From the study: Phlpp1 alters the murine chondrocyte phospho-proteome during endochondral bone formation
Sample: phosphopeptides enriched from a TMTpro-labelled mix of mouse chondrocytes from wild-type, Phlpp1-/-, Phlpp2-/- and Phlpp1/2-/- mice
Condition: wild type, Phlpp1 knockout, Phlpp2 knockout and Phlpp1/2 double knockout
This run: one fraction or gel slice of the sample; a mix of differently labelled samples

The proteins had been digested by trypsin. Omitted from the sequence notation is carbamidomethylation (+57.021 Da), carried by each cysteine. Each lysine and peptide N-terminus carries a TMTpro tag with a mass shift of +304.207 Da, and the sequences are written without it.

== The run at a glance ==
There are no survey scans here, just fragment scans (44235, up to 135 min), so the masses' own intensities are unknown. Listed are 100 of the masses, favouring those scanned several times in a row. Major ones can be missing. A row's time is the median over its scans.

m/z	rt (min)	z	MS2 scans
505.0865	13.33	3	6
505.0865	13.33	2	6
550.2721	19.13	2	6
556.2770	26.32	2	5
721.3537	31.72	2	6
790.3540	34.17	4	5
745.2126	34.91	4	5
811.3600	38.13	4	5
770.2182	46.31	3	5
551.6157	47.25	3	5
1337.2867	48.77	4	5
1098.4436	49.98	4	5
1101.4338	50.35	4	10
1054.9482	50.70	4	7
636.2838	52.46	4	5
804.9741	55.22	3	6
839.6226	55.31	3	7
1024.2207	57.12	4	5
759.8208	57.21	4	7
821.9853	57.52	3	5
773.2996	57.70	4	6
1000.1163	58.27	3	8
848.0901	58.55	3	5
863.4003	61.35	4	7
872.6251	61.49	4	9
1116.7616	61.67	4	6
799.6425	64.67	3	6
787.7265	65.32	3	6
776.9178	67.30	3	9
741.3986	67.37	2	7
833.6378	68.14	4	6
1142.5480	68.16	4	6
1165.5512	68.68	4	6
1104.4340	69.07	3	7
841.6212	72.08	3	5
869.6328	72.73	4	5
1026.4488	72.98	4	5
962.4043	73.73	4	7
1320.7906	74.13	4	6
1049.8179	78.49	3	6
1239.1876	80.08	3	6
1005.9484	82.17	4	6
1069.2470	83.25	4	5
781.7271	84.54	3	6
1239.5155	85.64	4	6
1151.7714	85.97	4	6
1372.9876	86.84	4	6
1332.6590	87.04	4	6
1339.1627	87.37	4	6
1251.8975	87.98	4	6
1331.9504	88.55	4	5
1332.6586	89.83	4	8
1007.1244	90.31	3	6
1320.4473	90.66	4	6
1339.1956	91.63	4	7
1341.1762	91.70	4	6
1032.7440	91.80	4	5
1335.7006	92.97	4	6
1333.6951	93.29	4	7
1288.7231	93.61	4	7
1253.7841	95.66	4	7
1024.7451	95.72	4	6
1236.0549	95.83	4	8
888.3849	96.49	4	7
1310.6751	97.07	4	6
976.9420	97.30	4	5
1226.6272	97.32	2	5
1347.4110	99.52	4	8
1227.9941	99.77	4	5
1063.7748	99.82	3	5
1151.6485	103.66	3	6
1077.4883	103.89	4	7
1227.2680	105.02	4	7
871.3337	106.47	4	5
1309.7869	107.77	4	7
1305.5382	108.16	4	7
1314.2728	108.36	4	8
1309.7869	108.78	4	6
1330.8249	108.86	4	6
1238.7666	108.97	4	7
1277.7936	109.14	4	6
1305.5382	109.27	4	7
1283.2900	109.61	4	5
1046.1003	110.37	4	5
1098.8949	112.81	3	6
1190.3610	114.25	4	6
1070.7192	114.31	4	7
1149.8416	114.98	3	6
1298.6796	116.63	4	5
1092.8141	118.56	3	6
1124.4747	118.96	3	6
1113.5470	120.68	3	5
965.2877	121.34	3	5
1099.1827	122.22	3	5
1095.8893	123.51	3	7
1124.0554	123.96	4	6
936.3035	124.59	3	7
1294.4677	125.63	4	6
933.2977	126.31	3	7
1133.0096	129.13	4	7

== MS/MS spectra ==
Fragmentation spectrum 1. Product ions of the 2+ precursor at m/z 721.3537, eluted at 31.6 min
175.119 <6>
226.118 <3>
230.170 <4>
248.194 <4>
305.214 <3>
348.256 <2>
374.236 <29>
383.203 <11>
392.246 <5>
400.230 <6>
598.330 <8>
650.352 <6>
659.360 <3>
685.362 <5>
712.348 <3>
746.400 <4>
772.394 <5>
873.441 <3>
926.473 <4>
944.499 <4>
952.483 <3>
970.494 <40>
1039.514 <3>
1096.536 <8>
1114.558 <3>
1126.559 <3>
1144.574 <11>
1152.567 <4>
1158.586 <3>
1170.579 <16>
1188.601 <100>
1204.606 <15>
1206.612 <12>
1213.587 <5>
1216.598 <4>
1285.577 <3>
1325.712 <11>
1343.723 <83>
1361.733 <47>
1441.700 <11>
Fragment matches:
| m/z | ion |
|---|---|
| 970.494 | y9 |
| 383.203 | y3-NH3 |
| 1441.700 | p |
| 598.330 | y5 |
| 175.119 | y1 |
| 400.230 | y3 |
| 772.394 | y7 |
| 685.362 | y6 |
| 944.499 | b7-H3PO4 |
| 746.400 | b5-H3PO4 |
| 305.214 | cleaved tag |
| 952.483 | y9-H2O |
| 712.348 | p-H2O^2 |
| 873.441 | y8 |
Leading candidate: S[Phospho]PTSSPTPQR
Confidence in the match: 99%

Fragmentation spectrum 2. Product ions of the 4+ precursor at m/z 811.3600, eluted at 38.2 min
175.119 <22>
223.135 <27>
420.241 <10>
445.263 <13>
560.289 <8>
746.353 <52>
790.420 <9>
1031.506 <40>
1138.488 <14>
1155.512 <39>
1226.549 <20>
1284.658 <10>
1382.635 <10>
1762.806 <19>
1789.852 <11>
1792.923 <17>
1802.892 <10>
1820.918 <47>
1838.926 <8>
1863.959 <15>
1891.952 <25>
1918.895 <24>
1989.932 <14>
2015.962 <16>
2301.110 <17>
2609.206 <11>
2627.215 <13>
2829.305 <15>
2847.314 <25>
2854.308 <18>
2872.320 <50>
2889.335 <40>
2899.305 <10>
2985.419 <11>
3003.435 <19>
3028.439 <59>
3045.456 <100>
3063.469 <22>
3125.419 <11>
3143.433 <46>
Fragment matches:
| m/z | ion |
|---|---|
| 746.353 | y7 |
| 1820.918 | b15-H3PO4 |
| 1031.506 | b7-H3PO4 |
| 1155.512 | y12-H3PO4 |
| 223.135 | y4^2 |
| 1891.952 | b16-H3PO4 |
| 1918.895 | b15 |
| 175.119 | y1 |
| 1762.806 | y19-H3PO4 |
| 2015.962 | y21-H3PO4 |
| 1989.932 | b16 |
| 445.263 | y4 |
| 1789.852 | b14 |
| 1382.635 | b9 |
| 420.241 | b1 |
| 1284.658 | b9-H3PO4 |
| 560.289 | y5 |
Leading candidate: DGAERES[Phospho]PRPPAAAEAPAGS[Phospho]DGEDGGRR
Confidence in the match: 90%

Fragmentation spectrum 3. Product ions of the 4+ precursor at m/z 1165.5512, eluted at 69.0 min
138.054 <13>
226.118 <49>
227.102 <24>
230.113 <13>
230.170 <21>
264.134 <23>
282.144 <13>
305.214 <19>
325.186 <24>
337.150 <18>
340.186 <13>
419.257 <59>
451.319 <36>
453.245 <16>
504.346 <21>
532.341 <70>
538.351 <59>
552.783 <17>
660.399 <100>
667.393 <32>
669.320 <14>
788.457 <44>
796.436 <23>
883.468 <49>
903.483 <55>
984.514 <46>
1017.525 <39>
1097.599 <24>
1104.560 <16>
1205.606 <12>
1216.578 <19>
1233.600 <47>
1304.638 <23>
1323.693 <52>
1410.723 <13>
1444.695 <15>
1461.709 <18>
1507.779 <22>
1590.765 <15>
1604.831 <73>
Fragment matches:
| m/z | ion |
|---|---|
| 660.399 | b3 |
| 1604.831 | y12 |
| 532.341 | b2 |
| 419.257 | b1 |
| 538.351 | y2 |
| 903.483 | b5 |
| 1323.693 | y9 |
| 883.468 | y5 |
| 226.118 | QP internal |
| 1233.600 | b8 |
| 984.514 | y6 |
| 788.457 | b4 |
| 1017.525 | b6 |
| 451.319 | y1 |
| 667.393 | y3 |
| 1097.599 | y7 |
| 325.186 | PQV internal |
| 227.102 | PE internal |
| 796.436 | y4 |
| 1304.638 | b9 |
| 264.134 | PPS-H2O internal |
| 1507.779 | y11 |
| 504.346 | a2 |
| 305.214 | cleaved tag |
| 1216.578 | b8-NH3 |
| 1104.560 | b7 |
| 453.245 | QPQV internal |
| 1590.765 | b12 |
| 1444.695 | b11-H2O |
| 669.320 | PQVQTD internal |
| 340.186 | PEL internal |
| 230.113 | TQ internal |
| 282.144 | PPS internal |
| 1410.723 | y10 |
| 1205.606 | a8 |
Leading candidate: NIQQDNSEAGTQPQVQTDGQQTSQS[Phospho]PPSPELTSEESK
Confidence in the match: 40%
Alternatives: NIQQDNSEAGTQPQVQTDGQQTS[Phospho]QSPPSPELTSEESK, 30%; NIQQDNSEAGTQPQVQT[Phospho]DGQQTSQSPPSPELTSEESK, 15%; NIQQDNSEAGTQPQVQTDGQQT[Phospho]SQSPPSPELTSEESK, 15%

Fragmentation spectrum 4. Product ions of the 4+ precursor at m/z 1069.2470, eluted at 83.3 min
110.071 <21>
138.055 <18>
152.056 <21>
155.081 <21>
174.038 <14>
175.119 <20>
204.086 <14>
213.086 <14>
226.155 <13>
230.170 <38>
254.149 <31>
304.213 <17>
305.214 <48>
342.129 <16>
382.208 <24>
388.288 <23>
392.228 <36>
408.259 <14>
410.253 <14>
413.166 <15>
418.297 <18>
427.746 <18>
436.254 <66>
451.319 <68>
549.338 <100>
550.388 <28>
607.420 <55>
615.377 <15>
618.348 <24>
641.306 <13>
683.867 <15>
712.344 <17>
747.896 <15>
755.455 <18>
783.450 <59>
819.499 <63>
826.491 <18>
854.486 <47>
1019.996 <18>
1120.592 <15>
Fragment matches:
| m/z | ion |
|---|---|
| 549.338 | b2 |
| 436.254 | b1 |
| 819.499 | y4 |
| 783.450 | b4 |
| 607.420 | y2 |
| 305.214 | cleaved tag |
| 854.486 | b5 |
| 392.228 | b4^2 |
| 254.149 | PGV internal |
| 382.208 | PGVQ internal |
| 618.348 | b9^2 |
| 155.081 | PG internal |
| 110.071 | imm H |
| 175.119 | y1 |
| 427.746 | b5^2 |
| 755.455 | a4 |
| 826.491 | a5 |
| 304.213 | y2^2 |
| 342.129 | PED internal |
| 683.867 | b10^2 |
| 413.166 | PEDA internal |
| 747.896 | b11^2 |
| 1120.592 | y7 |
| 410.253 | y4^2 |
| 408.259 | a1 |
| 213.086 | DP internal |
| 641.306 | PGVQMQ internal |
Leading candidate: MLPHAPGVQMQAIPEDAVHEDS[Phospho]GDEDGEDPDKR
Confidence in the match: 90%

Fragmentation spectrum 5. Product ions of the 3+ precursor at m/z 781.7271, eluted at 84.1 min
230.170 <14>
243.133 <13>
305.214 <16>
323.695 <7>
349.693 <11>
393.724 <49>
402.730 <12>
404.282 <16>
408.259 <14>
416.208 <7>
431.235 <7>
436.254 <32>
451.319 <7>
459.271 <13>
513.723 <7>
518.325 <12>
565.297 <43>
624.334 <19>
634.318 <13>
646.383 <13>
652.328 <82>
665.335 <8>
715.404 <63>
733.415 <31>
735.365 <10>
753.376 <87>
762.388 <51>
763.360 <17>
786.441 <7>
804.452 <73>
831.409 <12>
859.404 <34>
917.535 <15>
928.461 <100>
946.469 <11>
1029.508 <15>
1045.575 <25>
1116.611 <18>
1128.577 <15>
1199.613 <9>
Fragment matches:
| m/z | ion |
|---|---|
| 928.461 | y8-H3PO4 |
| 804.452 | b5 |
| 715.404 | b4-H2O |
| 762.388 | y6 |
| 733.415 | b4 |
| 404.282 | b1 |
| 305.214 | cleaved tag |
| 1128.577 | y10-H3PO4 |
| 1029.508 | y9-H3PO4 |
| 917.535 | b6 |
| 646.383 | b3 |
| 243.133 | LE internal |
| 831.409 | y7-H3PO4 |
| 518.325 | b2 |
| 1199.613 | y11-H3PO4 |
| 665.335 | y5 |
| 416.208 | y7-H3PO4^2 |
| 513.723 | y8^2 |
| 786.441 | b5-H2O |
| 431.235 | y3 |
Leading candidate: VNQSALEAVTPS[Phospho]PSFQQR
Confidence in the match: 98%

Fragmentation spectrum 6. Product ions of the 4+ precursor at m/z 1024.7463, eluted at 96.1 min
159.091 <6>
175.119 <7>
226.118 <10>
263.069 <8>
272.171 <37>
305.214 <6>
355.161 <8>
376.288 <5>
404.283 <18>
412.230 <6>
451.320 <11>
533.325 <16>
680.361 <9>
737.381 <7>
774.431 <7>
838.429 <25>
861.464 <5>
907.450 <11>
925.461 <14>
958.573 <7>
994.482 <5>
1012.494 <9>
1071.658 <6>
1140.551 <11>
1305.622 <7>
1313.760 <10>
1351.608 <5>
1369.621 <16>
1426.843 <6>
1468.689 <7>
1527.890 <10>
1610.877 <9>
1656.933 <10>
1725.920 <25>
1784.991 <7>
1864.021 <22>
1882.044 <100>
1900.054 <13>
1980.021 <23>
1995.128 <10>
Fragment matches:
| m/z | ion |
|---|---|
| 1882.044 | y14-H3PO4 |
| 272.171 | y2 |
| 838.429 | b5 |
| 1980.021 | y14 |
| 404.283 | b1 |
| 1369.621 | b10 |
| 533.325 | b2 |
| 925.461 | b6 |
| 907.450 | b6-H2O |
| 1140.551 | b8 |
| 1527.890 | y11-H3PO4 |
| 1995.128 | y15-H3PO4 |
| 226.118 | PQ internal |
| 1656.933 | y12-H3PO4 |
| 1313.760 | y9-H3PO4 |
| 1012.494 | b7 |
| 680.361 | b3 |
| 263.069 | DM[Oxidation] internal |
| 355.161 | PQE internal |
| 1784.991 | y13-H3PO4 |
| 1305.622 | b10-CH4SO |
| 175.119 | y1 |
| 958.573 | y6-H3PO4 |
| 737.381 | b4 |
| 774.431 | b5-CH4SO |
| 1468.689 | b11 |
| 305.214 | cleaved tag |
| 1426.843 | y10-H3PO4 |
| 159.091 | imm W |
| 412.230 | y4-H3PO4 |
| 1071.658 | y7-H3PO4 |
| 861.464 | b6-CH4SO |
| 994.482 | b7-H2O |
| 1351.608 | b10-H2O |
| 376.288 | a1 |
Leading candidate: VEM[Oxidation]GTSSQNDVDM[Oxidation]SWIPQETLNQINKAS[Phospho]PR
Confidence in the match: 98%

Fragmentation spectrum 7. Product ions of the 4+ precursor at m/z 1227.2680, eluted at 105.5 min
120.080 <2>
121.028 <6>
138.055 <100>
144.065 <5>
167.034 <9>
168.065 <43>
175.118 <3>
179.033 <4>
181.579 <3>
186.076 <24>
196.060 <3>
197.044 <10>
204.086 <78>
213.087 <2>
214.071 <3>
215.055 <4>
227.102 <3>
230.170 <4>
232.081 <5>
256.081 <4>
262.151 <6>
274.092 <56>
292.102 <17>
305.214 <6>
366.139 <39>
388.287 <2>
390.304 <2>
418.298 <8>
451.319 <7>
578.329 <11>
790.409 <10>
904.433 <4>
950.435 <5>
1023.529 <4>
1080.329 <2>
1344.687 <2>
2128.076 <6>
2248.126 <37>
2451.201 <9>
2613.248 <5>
Fragment matches:
| m/z | ion |
|---|---|
| 138.055 | HexNAc fragment |
| 204.086 | HexNAc |
| 274.092 | NeuAc-H2O |
| 168.065 | HexNAc-2H2O |
| 366.139 | HexHexNAc |
| 2248.126 | Y1 |
| 186.076 | HexNAc-H2O |
| 292.102 | NeuAc |
| 578.329 | b2 |
| 790.409 | b4 |
| 2451.201 | Y2 |
| 418.298 | b1 |
| 262.151 | y2 |
| 305.214 | cleaved tag |
| 144.065 | HexNAc fragment |
| 950.435 | b5 |
| 2613.248 | Y3 |
| 175.118 | y1 |
| 213.087 | PD internal |
| 1344.687 | b9 |
| 390.304 | a1 |
Leading candidate: LCPDCPLLAPLN[Glycan:HexNAc5Hex6NeuAc3]DSR
Confidence in the match: 90%

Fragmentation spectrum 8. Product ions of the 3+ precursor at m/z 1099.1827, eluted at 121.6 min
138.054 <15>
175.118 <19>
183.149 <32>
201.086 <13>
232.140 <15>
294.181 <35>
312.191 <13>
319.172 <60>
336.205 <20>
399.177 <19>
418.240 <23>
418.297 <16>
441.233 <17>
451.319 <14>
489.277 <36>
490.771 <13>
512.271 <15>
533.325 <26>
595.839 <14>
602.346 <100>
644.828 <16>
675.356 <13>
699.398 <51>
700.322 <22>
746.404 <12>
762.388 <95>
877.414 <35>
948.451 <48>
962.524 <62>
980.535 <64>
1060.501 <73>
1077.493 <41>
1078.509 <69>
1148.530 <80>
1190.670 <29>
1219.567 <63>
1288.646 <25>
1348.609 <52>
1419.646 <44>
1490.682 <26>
Fragment matches:
| m/z | ion |
|---|---|
| 602.346 | b3-H3PO4 |
| 762.388 | y7 |
| 1148.530 | y11 |
| 1060.501 | b7-H2O |
| 1078.509 | b7 |
| 980.535 | b7-H3PO4 |
| 1219.567 | y12 |
| 319.172 | y3 |
| 1348.609 | y13 |
| 699.398 | b4-H3PO4 |
| 948.451 | y9 |
| 1419.646 | y14 |
| 1077.493 | y10 |
| 489.277 | y5 |
| 877.414 | y8 |
| 294.181 | PIT-H2O internal |
| 1190.670 | b9-H3PO4 |
| 533.325 | b2 |
| 1490.682 | y15 |
| 1288.646 | b9 |
| 418.240 | y4 |
| 700.322 | b3 |
| 175.118 | y1 |
| 441.233 | PITE internal |
| 418.297 | b1 |
| 232.140 | y2 |
| 512.271 | PITEA internal |
| 675.356 | y6 |
| 201.086 | EA internal |
| 312.191 | PIT internal |
Leading candidate: LDS[Phospho]PPPSPITEASEAAEAAEADSWAVSGR
Confidence in the match: 99%

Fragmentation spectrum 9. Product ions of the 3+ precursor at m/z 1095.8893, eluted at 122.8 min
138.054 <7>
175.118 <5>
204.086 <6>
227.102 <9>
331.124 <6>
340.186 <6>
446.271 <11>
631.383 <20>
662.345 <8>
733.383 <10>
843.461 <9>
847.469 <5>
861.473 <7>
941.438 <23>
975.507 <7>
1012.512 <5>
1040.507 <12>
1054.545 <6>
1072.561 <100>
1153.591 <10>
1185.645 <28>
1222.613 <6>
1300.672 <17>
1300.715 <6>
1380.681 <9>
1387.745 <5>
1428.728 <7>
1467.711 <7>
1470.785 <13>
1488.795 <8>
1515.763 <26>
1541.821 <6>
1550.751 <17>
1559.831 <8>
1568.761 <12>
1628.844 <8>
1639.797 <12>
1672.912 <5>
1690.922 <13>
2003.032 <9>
Fragment matches:
| m/z | ion |
|---|---|
| 1072.561 | y10 |
| 1185.645 | y11 |
| 1515.763 | y14 |
| 941.438 | b5 |
| 631.383 | b3-H3PO4 |
| 1300.672 | y12 |
| 1040.507 | b6 |
| 1568.761 | b12-H2O |
| 1639.797 | b13-H2O |
| 446.271 | y4 |
| 733.383 | y7 |
| 1153.591 | b7 |
| 843.461 | b5-H3PO4 |
| 227.102 | PE internal |
| 2003.032 | b17-H3PO4 |
| 1380.681 | b10-H2O |
| 662.345 | y6 |
| 1559.831 | b13-H3PO4 |
| 1488.795 | b12-H3PO4 |
| 1628.844 | y15 |
| 1467.711 | b11-H2O |
| 1428.728 | y13 |
| 975.507 | y9 |
| 1054.545 | y10-H2O |
| 331.124 | SQD internal |
| 1222.613 | b8-H2O |
| 1300.715 | b10-H3PO4 |
| 340.186 | IPE internal |
| 175.118 | y1 |
| 1672.912 | b14-H3PO4 |
| 1012.512 | a6 |
| 1387.745 | b11-H3PO4 |
Leading candidate: TRS[Phospho]PDVISSASTALSQDIPEIASEALSR
Confidence in the match: 95%

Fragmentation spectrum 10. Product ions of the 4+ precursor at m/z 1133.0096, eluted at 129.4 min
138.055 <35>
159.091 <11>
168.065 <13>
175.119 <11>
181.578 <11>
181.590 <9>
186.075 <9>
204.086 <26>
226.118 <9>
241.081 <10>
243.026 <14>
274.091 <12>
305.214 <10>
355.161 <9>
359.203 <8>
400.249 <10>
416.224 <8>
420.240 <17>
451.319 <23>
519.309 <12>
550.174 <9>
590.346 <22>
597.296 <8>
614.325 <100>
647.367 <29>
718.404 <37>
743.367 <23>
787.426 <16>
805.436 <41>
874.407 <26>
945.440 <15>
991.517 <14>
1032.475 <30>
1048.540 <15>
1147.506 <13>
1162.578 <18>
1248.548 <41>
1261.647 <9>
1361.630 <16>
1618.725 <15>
Fragment matches:
| m/z | ion |
|---|---|
| 614.325 | y6 |
| 1248.548 | y12 |
| 805.436 | b6 |
| 718.404 | b5 |
| 1032.475 | y10 |
| 647.367 | b4 |
| 874.407 | y8 |
| 743.367 | y7 |
| 590.346 | b3 |
| 1162.578 | b9 |
| 420.240 | b1 |
| 1361.630 | y13 |
| 787.426 | b6-H2O |
| 1618.725 | y15 |
| 1048.540 | b8 |
| 945.440 | y9 |
| 991.517 | b7 |
| 1147.506 | y11 |
| 519.309 | b2 |
| 175.119 | y1 |
| 159.091 | imm W |
| 305.214 | cleaved tag |
| 226.118 | GPA internal |
| 1261.647 | b10 |
| 359.203 | y3 |
| 416.224 | y4 |
| 597.296 | y6-NH3 |
Leading candidate: DVAGASWGNVS[Phospho]GEEEEEEDGPAVLVEQLTDSAMEPTGPSR
Confidence in the match: 99%

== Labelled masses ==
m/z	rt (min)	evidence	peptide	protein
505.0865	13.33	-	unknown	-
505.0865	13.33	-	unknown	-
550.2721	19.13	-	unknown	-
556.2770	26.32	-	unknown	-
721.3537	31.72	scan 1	S[Phospho]PTSSPTPQR	Dnm1
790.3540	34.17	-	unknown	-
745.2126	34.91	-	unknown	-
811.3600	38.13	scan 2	DGAERES[Phospho]PRPPAAAEAPAGS[Phospho]DGEDGGRR	Larp1
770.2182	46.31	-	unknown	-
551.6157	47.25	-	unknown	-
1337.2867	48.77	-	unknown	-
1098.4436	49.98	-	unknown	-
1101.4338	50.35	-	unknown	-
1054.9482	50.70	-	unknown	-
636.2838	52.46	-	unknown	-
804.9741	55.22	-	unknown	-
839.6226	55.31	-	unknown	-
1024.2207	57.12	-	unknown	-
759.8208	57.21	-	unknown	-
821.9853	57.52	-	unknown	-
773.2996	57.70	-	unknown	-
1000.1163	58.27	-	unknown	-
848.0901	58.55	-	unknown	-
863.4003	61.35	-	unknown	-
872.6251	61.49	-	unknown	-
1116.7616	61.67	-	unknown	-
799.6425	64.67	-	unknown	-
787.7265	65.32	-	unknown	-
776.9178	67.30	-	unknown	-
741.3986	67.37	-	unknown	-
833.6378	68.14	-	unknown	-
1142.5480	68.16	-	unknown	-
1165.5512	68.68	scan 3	NIQQDNSEAGTQPQVQTDGQQTSQS[Phospho]PPSPELTSEESK (site uncertain)	Hsph1
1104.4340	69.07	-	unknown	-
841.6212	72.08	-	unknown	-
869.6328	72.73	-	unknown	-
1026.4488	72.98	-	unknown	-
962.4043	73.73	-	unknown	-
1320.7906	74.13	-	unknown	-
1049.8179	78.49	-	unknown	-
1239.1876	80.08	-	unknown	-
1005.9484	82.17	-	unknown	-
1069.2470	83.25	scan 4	MLPHAPGVQMQAIPEDAVHEDS[Phospho]GDEDGEDPDKR	Hdac2
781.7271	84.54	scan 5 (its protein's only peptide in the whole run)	VNQSALEAVTPS[Phospho]PSFQQR	Appl1 (rests on one peptide)
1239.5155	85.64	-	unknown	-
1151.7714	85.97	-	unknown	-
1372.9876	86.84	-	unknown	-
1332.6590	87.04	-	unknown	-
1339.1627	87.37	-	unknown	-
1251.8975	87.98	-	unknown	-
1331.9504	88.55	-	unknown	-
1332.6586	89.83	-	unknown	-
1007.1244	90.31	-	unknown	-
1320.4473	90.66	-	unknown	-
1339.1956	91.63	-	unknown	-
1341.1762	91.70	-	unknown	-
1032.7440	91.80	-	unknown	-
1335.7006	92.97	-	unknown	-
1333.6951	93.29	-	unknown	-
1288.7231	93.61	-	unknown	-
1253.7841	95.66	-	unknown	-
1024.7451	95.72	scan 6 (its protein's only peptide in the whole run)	VEM[Oxidation]GTSSQNDVDM[Oxidation]SWIPQETLNQINKAS[Phospho]PR	Ssr1 (rests on one peptide)
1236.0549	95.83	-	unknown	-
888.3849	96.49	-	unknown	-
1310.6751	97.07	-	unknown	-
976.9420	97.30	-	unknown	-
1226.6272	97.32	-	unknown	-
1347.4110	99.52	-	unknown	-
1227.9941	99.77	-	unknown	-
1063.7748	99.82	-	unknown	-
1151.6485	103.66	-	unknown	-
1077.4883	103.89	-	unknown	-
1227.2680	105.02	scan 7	LCPDCPLLAPLN[Glycan:HexNAc5Hex6NeuAc3]DSR	AHSG of Bos taurus, a contaminant
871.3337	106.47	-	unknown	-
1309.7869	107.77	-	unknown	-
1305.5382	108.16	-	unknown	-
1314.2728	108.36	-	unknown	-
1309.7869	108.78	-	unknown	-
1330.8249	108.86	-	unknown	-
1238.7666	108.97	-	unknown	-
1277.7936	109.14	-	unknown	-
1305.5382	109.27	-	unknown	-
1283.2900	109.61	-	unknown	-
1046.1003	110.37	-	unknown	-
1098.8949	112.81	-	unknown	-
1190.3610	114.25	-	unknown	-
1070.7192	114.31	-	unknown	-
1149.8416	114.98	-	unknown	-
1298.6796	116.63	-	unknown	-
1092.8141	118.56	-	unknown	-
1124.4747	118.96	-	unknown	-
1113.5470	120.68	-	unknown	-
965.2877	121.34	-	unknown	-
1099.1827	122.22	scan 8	LDS[Phospho]PPPSPITEASEAAEAAEADSWAVSGR	Tnks1bp1
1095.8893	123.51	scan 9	TRS[Phospho]PDVISSASTALSQDIPEIASEALSR	Edc4
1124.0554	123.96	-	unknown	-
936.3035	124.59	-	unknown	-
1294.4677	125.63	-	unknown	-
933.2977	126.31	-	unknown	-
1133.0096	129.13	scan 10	DVAGASWGNVS[Phospho]GEEEEEEDGPAVLVEQLTDSAMEPTGPSR	Gnl1

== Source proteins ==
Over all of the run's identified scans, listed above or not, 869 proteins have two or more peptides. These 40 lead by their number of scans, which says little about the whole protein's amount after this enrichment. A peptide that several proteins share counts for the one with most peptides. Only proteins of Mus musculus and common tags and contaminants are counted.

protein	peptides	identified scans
Serine/arginine repetitive matrix protein 2 (Srrm2, Q8BTI8)	56	137
Serine/arginine repetitive matrix protein 1 (Srrm1, Q52KI8)	31	126
Leucine-rich repeat flightless-interacting protein 1 (Lrrfip1, Q3UZ39)	3	123
AHNAK nucleoprotein (Ahnak, E9Q616)	37	108
High mobility group protein HMG-I/HMG-Y (Hmga1, P17095)	4	66
Growth factor receptor-bound protein 10 (Grb10, Q60760)	2	65
Apoptotic chromatin condensation inducer in the nucleus (Acin1, Q9JIX8)	11	57
Large ribosomal subunit protein uL10 (Rplp0, P14869)	3	46
Thyroid hormone receptor-associated protein 3 (Thrap3, Q569Z6)	11	42
17S U2 SnRNP complex component HTATSF1 (Htatsf1, Q8BGC0)	8	37
Heat shock protein HSP 90-beta (Hsp90ab1, P11499)	15	34
Bcl-2-associated transcription factor 1 (Bclaf1, Q8K019)	13	34
182 kDa tankyrase-1-binding protein (Tnks1bp1, P58871)	14	32
Myosin-9 (Myh9, Q8VDD5)	14	32
Actin, cytoplasmic 2 (Actg1, P63260) (or a close relative)	13	32
Nucleophosmin (Npm1, Q61937)	11	32
DNA topoisomerase 2-beta (Top2b, Q64511)	10	31
Splicing factor 45 (Rbm17, Q8JZX4)	2	29
Large ribosomal subunit protein P2 (Rplp2, P99027)	3	28
FMR1-interacting protein NUFIP2 (Nufip2, Q5F2E7)	3	28
Collagen alpha-1(II) chain (Col2a1, P28481)	13	27
Prelamin-A/C (Lmna, P48678)	7	27
Serine/arginine-rich splicing factor 1 (Srsf1, Q6PDM2)	5	27
Alpha-enolase (Eno1, P17182)	8	26
Band 4.1-like protein 1 (Epb41l1, Q9Z2H5)	9	25
Alpha-2-HS-glycoprotein (AHSG, P12763, Bos taurus), a common contaminant	7	25
Prostaglandin E synthase 3 (Ptges3, Q9R0Q7)	4	25
Lamina-associated polypeptide 2, isoforms alpha/zeta (Tmpo, Q61033)	3	25
Zinc finger CCCH domain-containing protein 18 (Zc3h18, Q0P678)	7	23
Trypsin (P00761, Sus scrofa), a common contaminant	3	23
Cordon-bleu protein-like 1 (Cobll1, Q3UMF0)	7	22
DNA (cytosine-5)-methyltransferase 1 (Dnmt1, P13864)	5	22
Eukaryotic translation initiation factor 3 subunit B (Eif3b, Q8JZQ9)	5	22
Membrane-associated progesterone receptor component 1 (Pgrmc1, O55022)	2	22
La-related protein 1 (Larp1, Q6ZQ58)	8	21
Hepatoma-derived growth factor (Hdgf, P51859)	4	21
Translocation protein SEC62 (Sec62, Q8BU14)	8	20
Protein PRRC2A (Prrc2a, Q7TSC1)	6	20
Reticulon-4 (Rtn4, Q99P72)	4	20
Ribosome-binding protein 1 (Rrbp1, Q99PL5)	15	19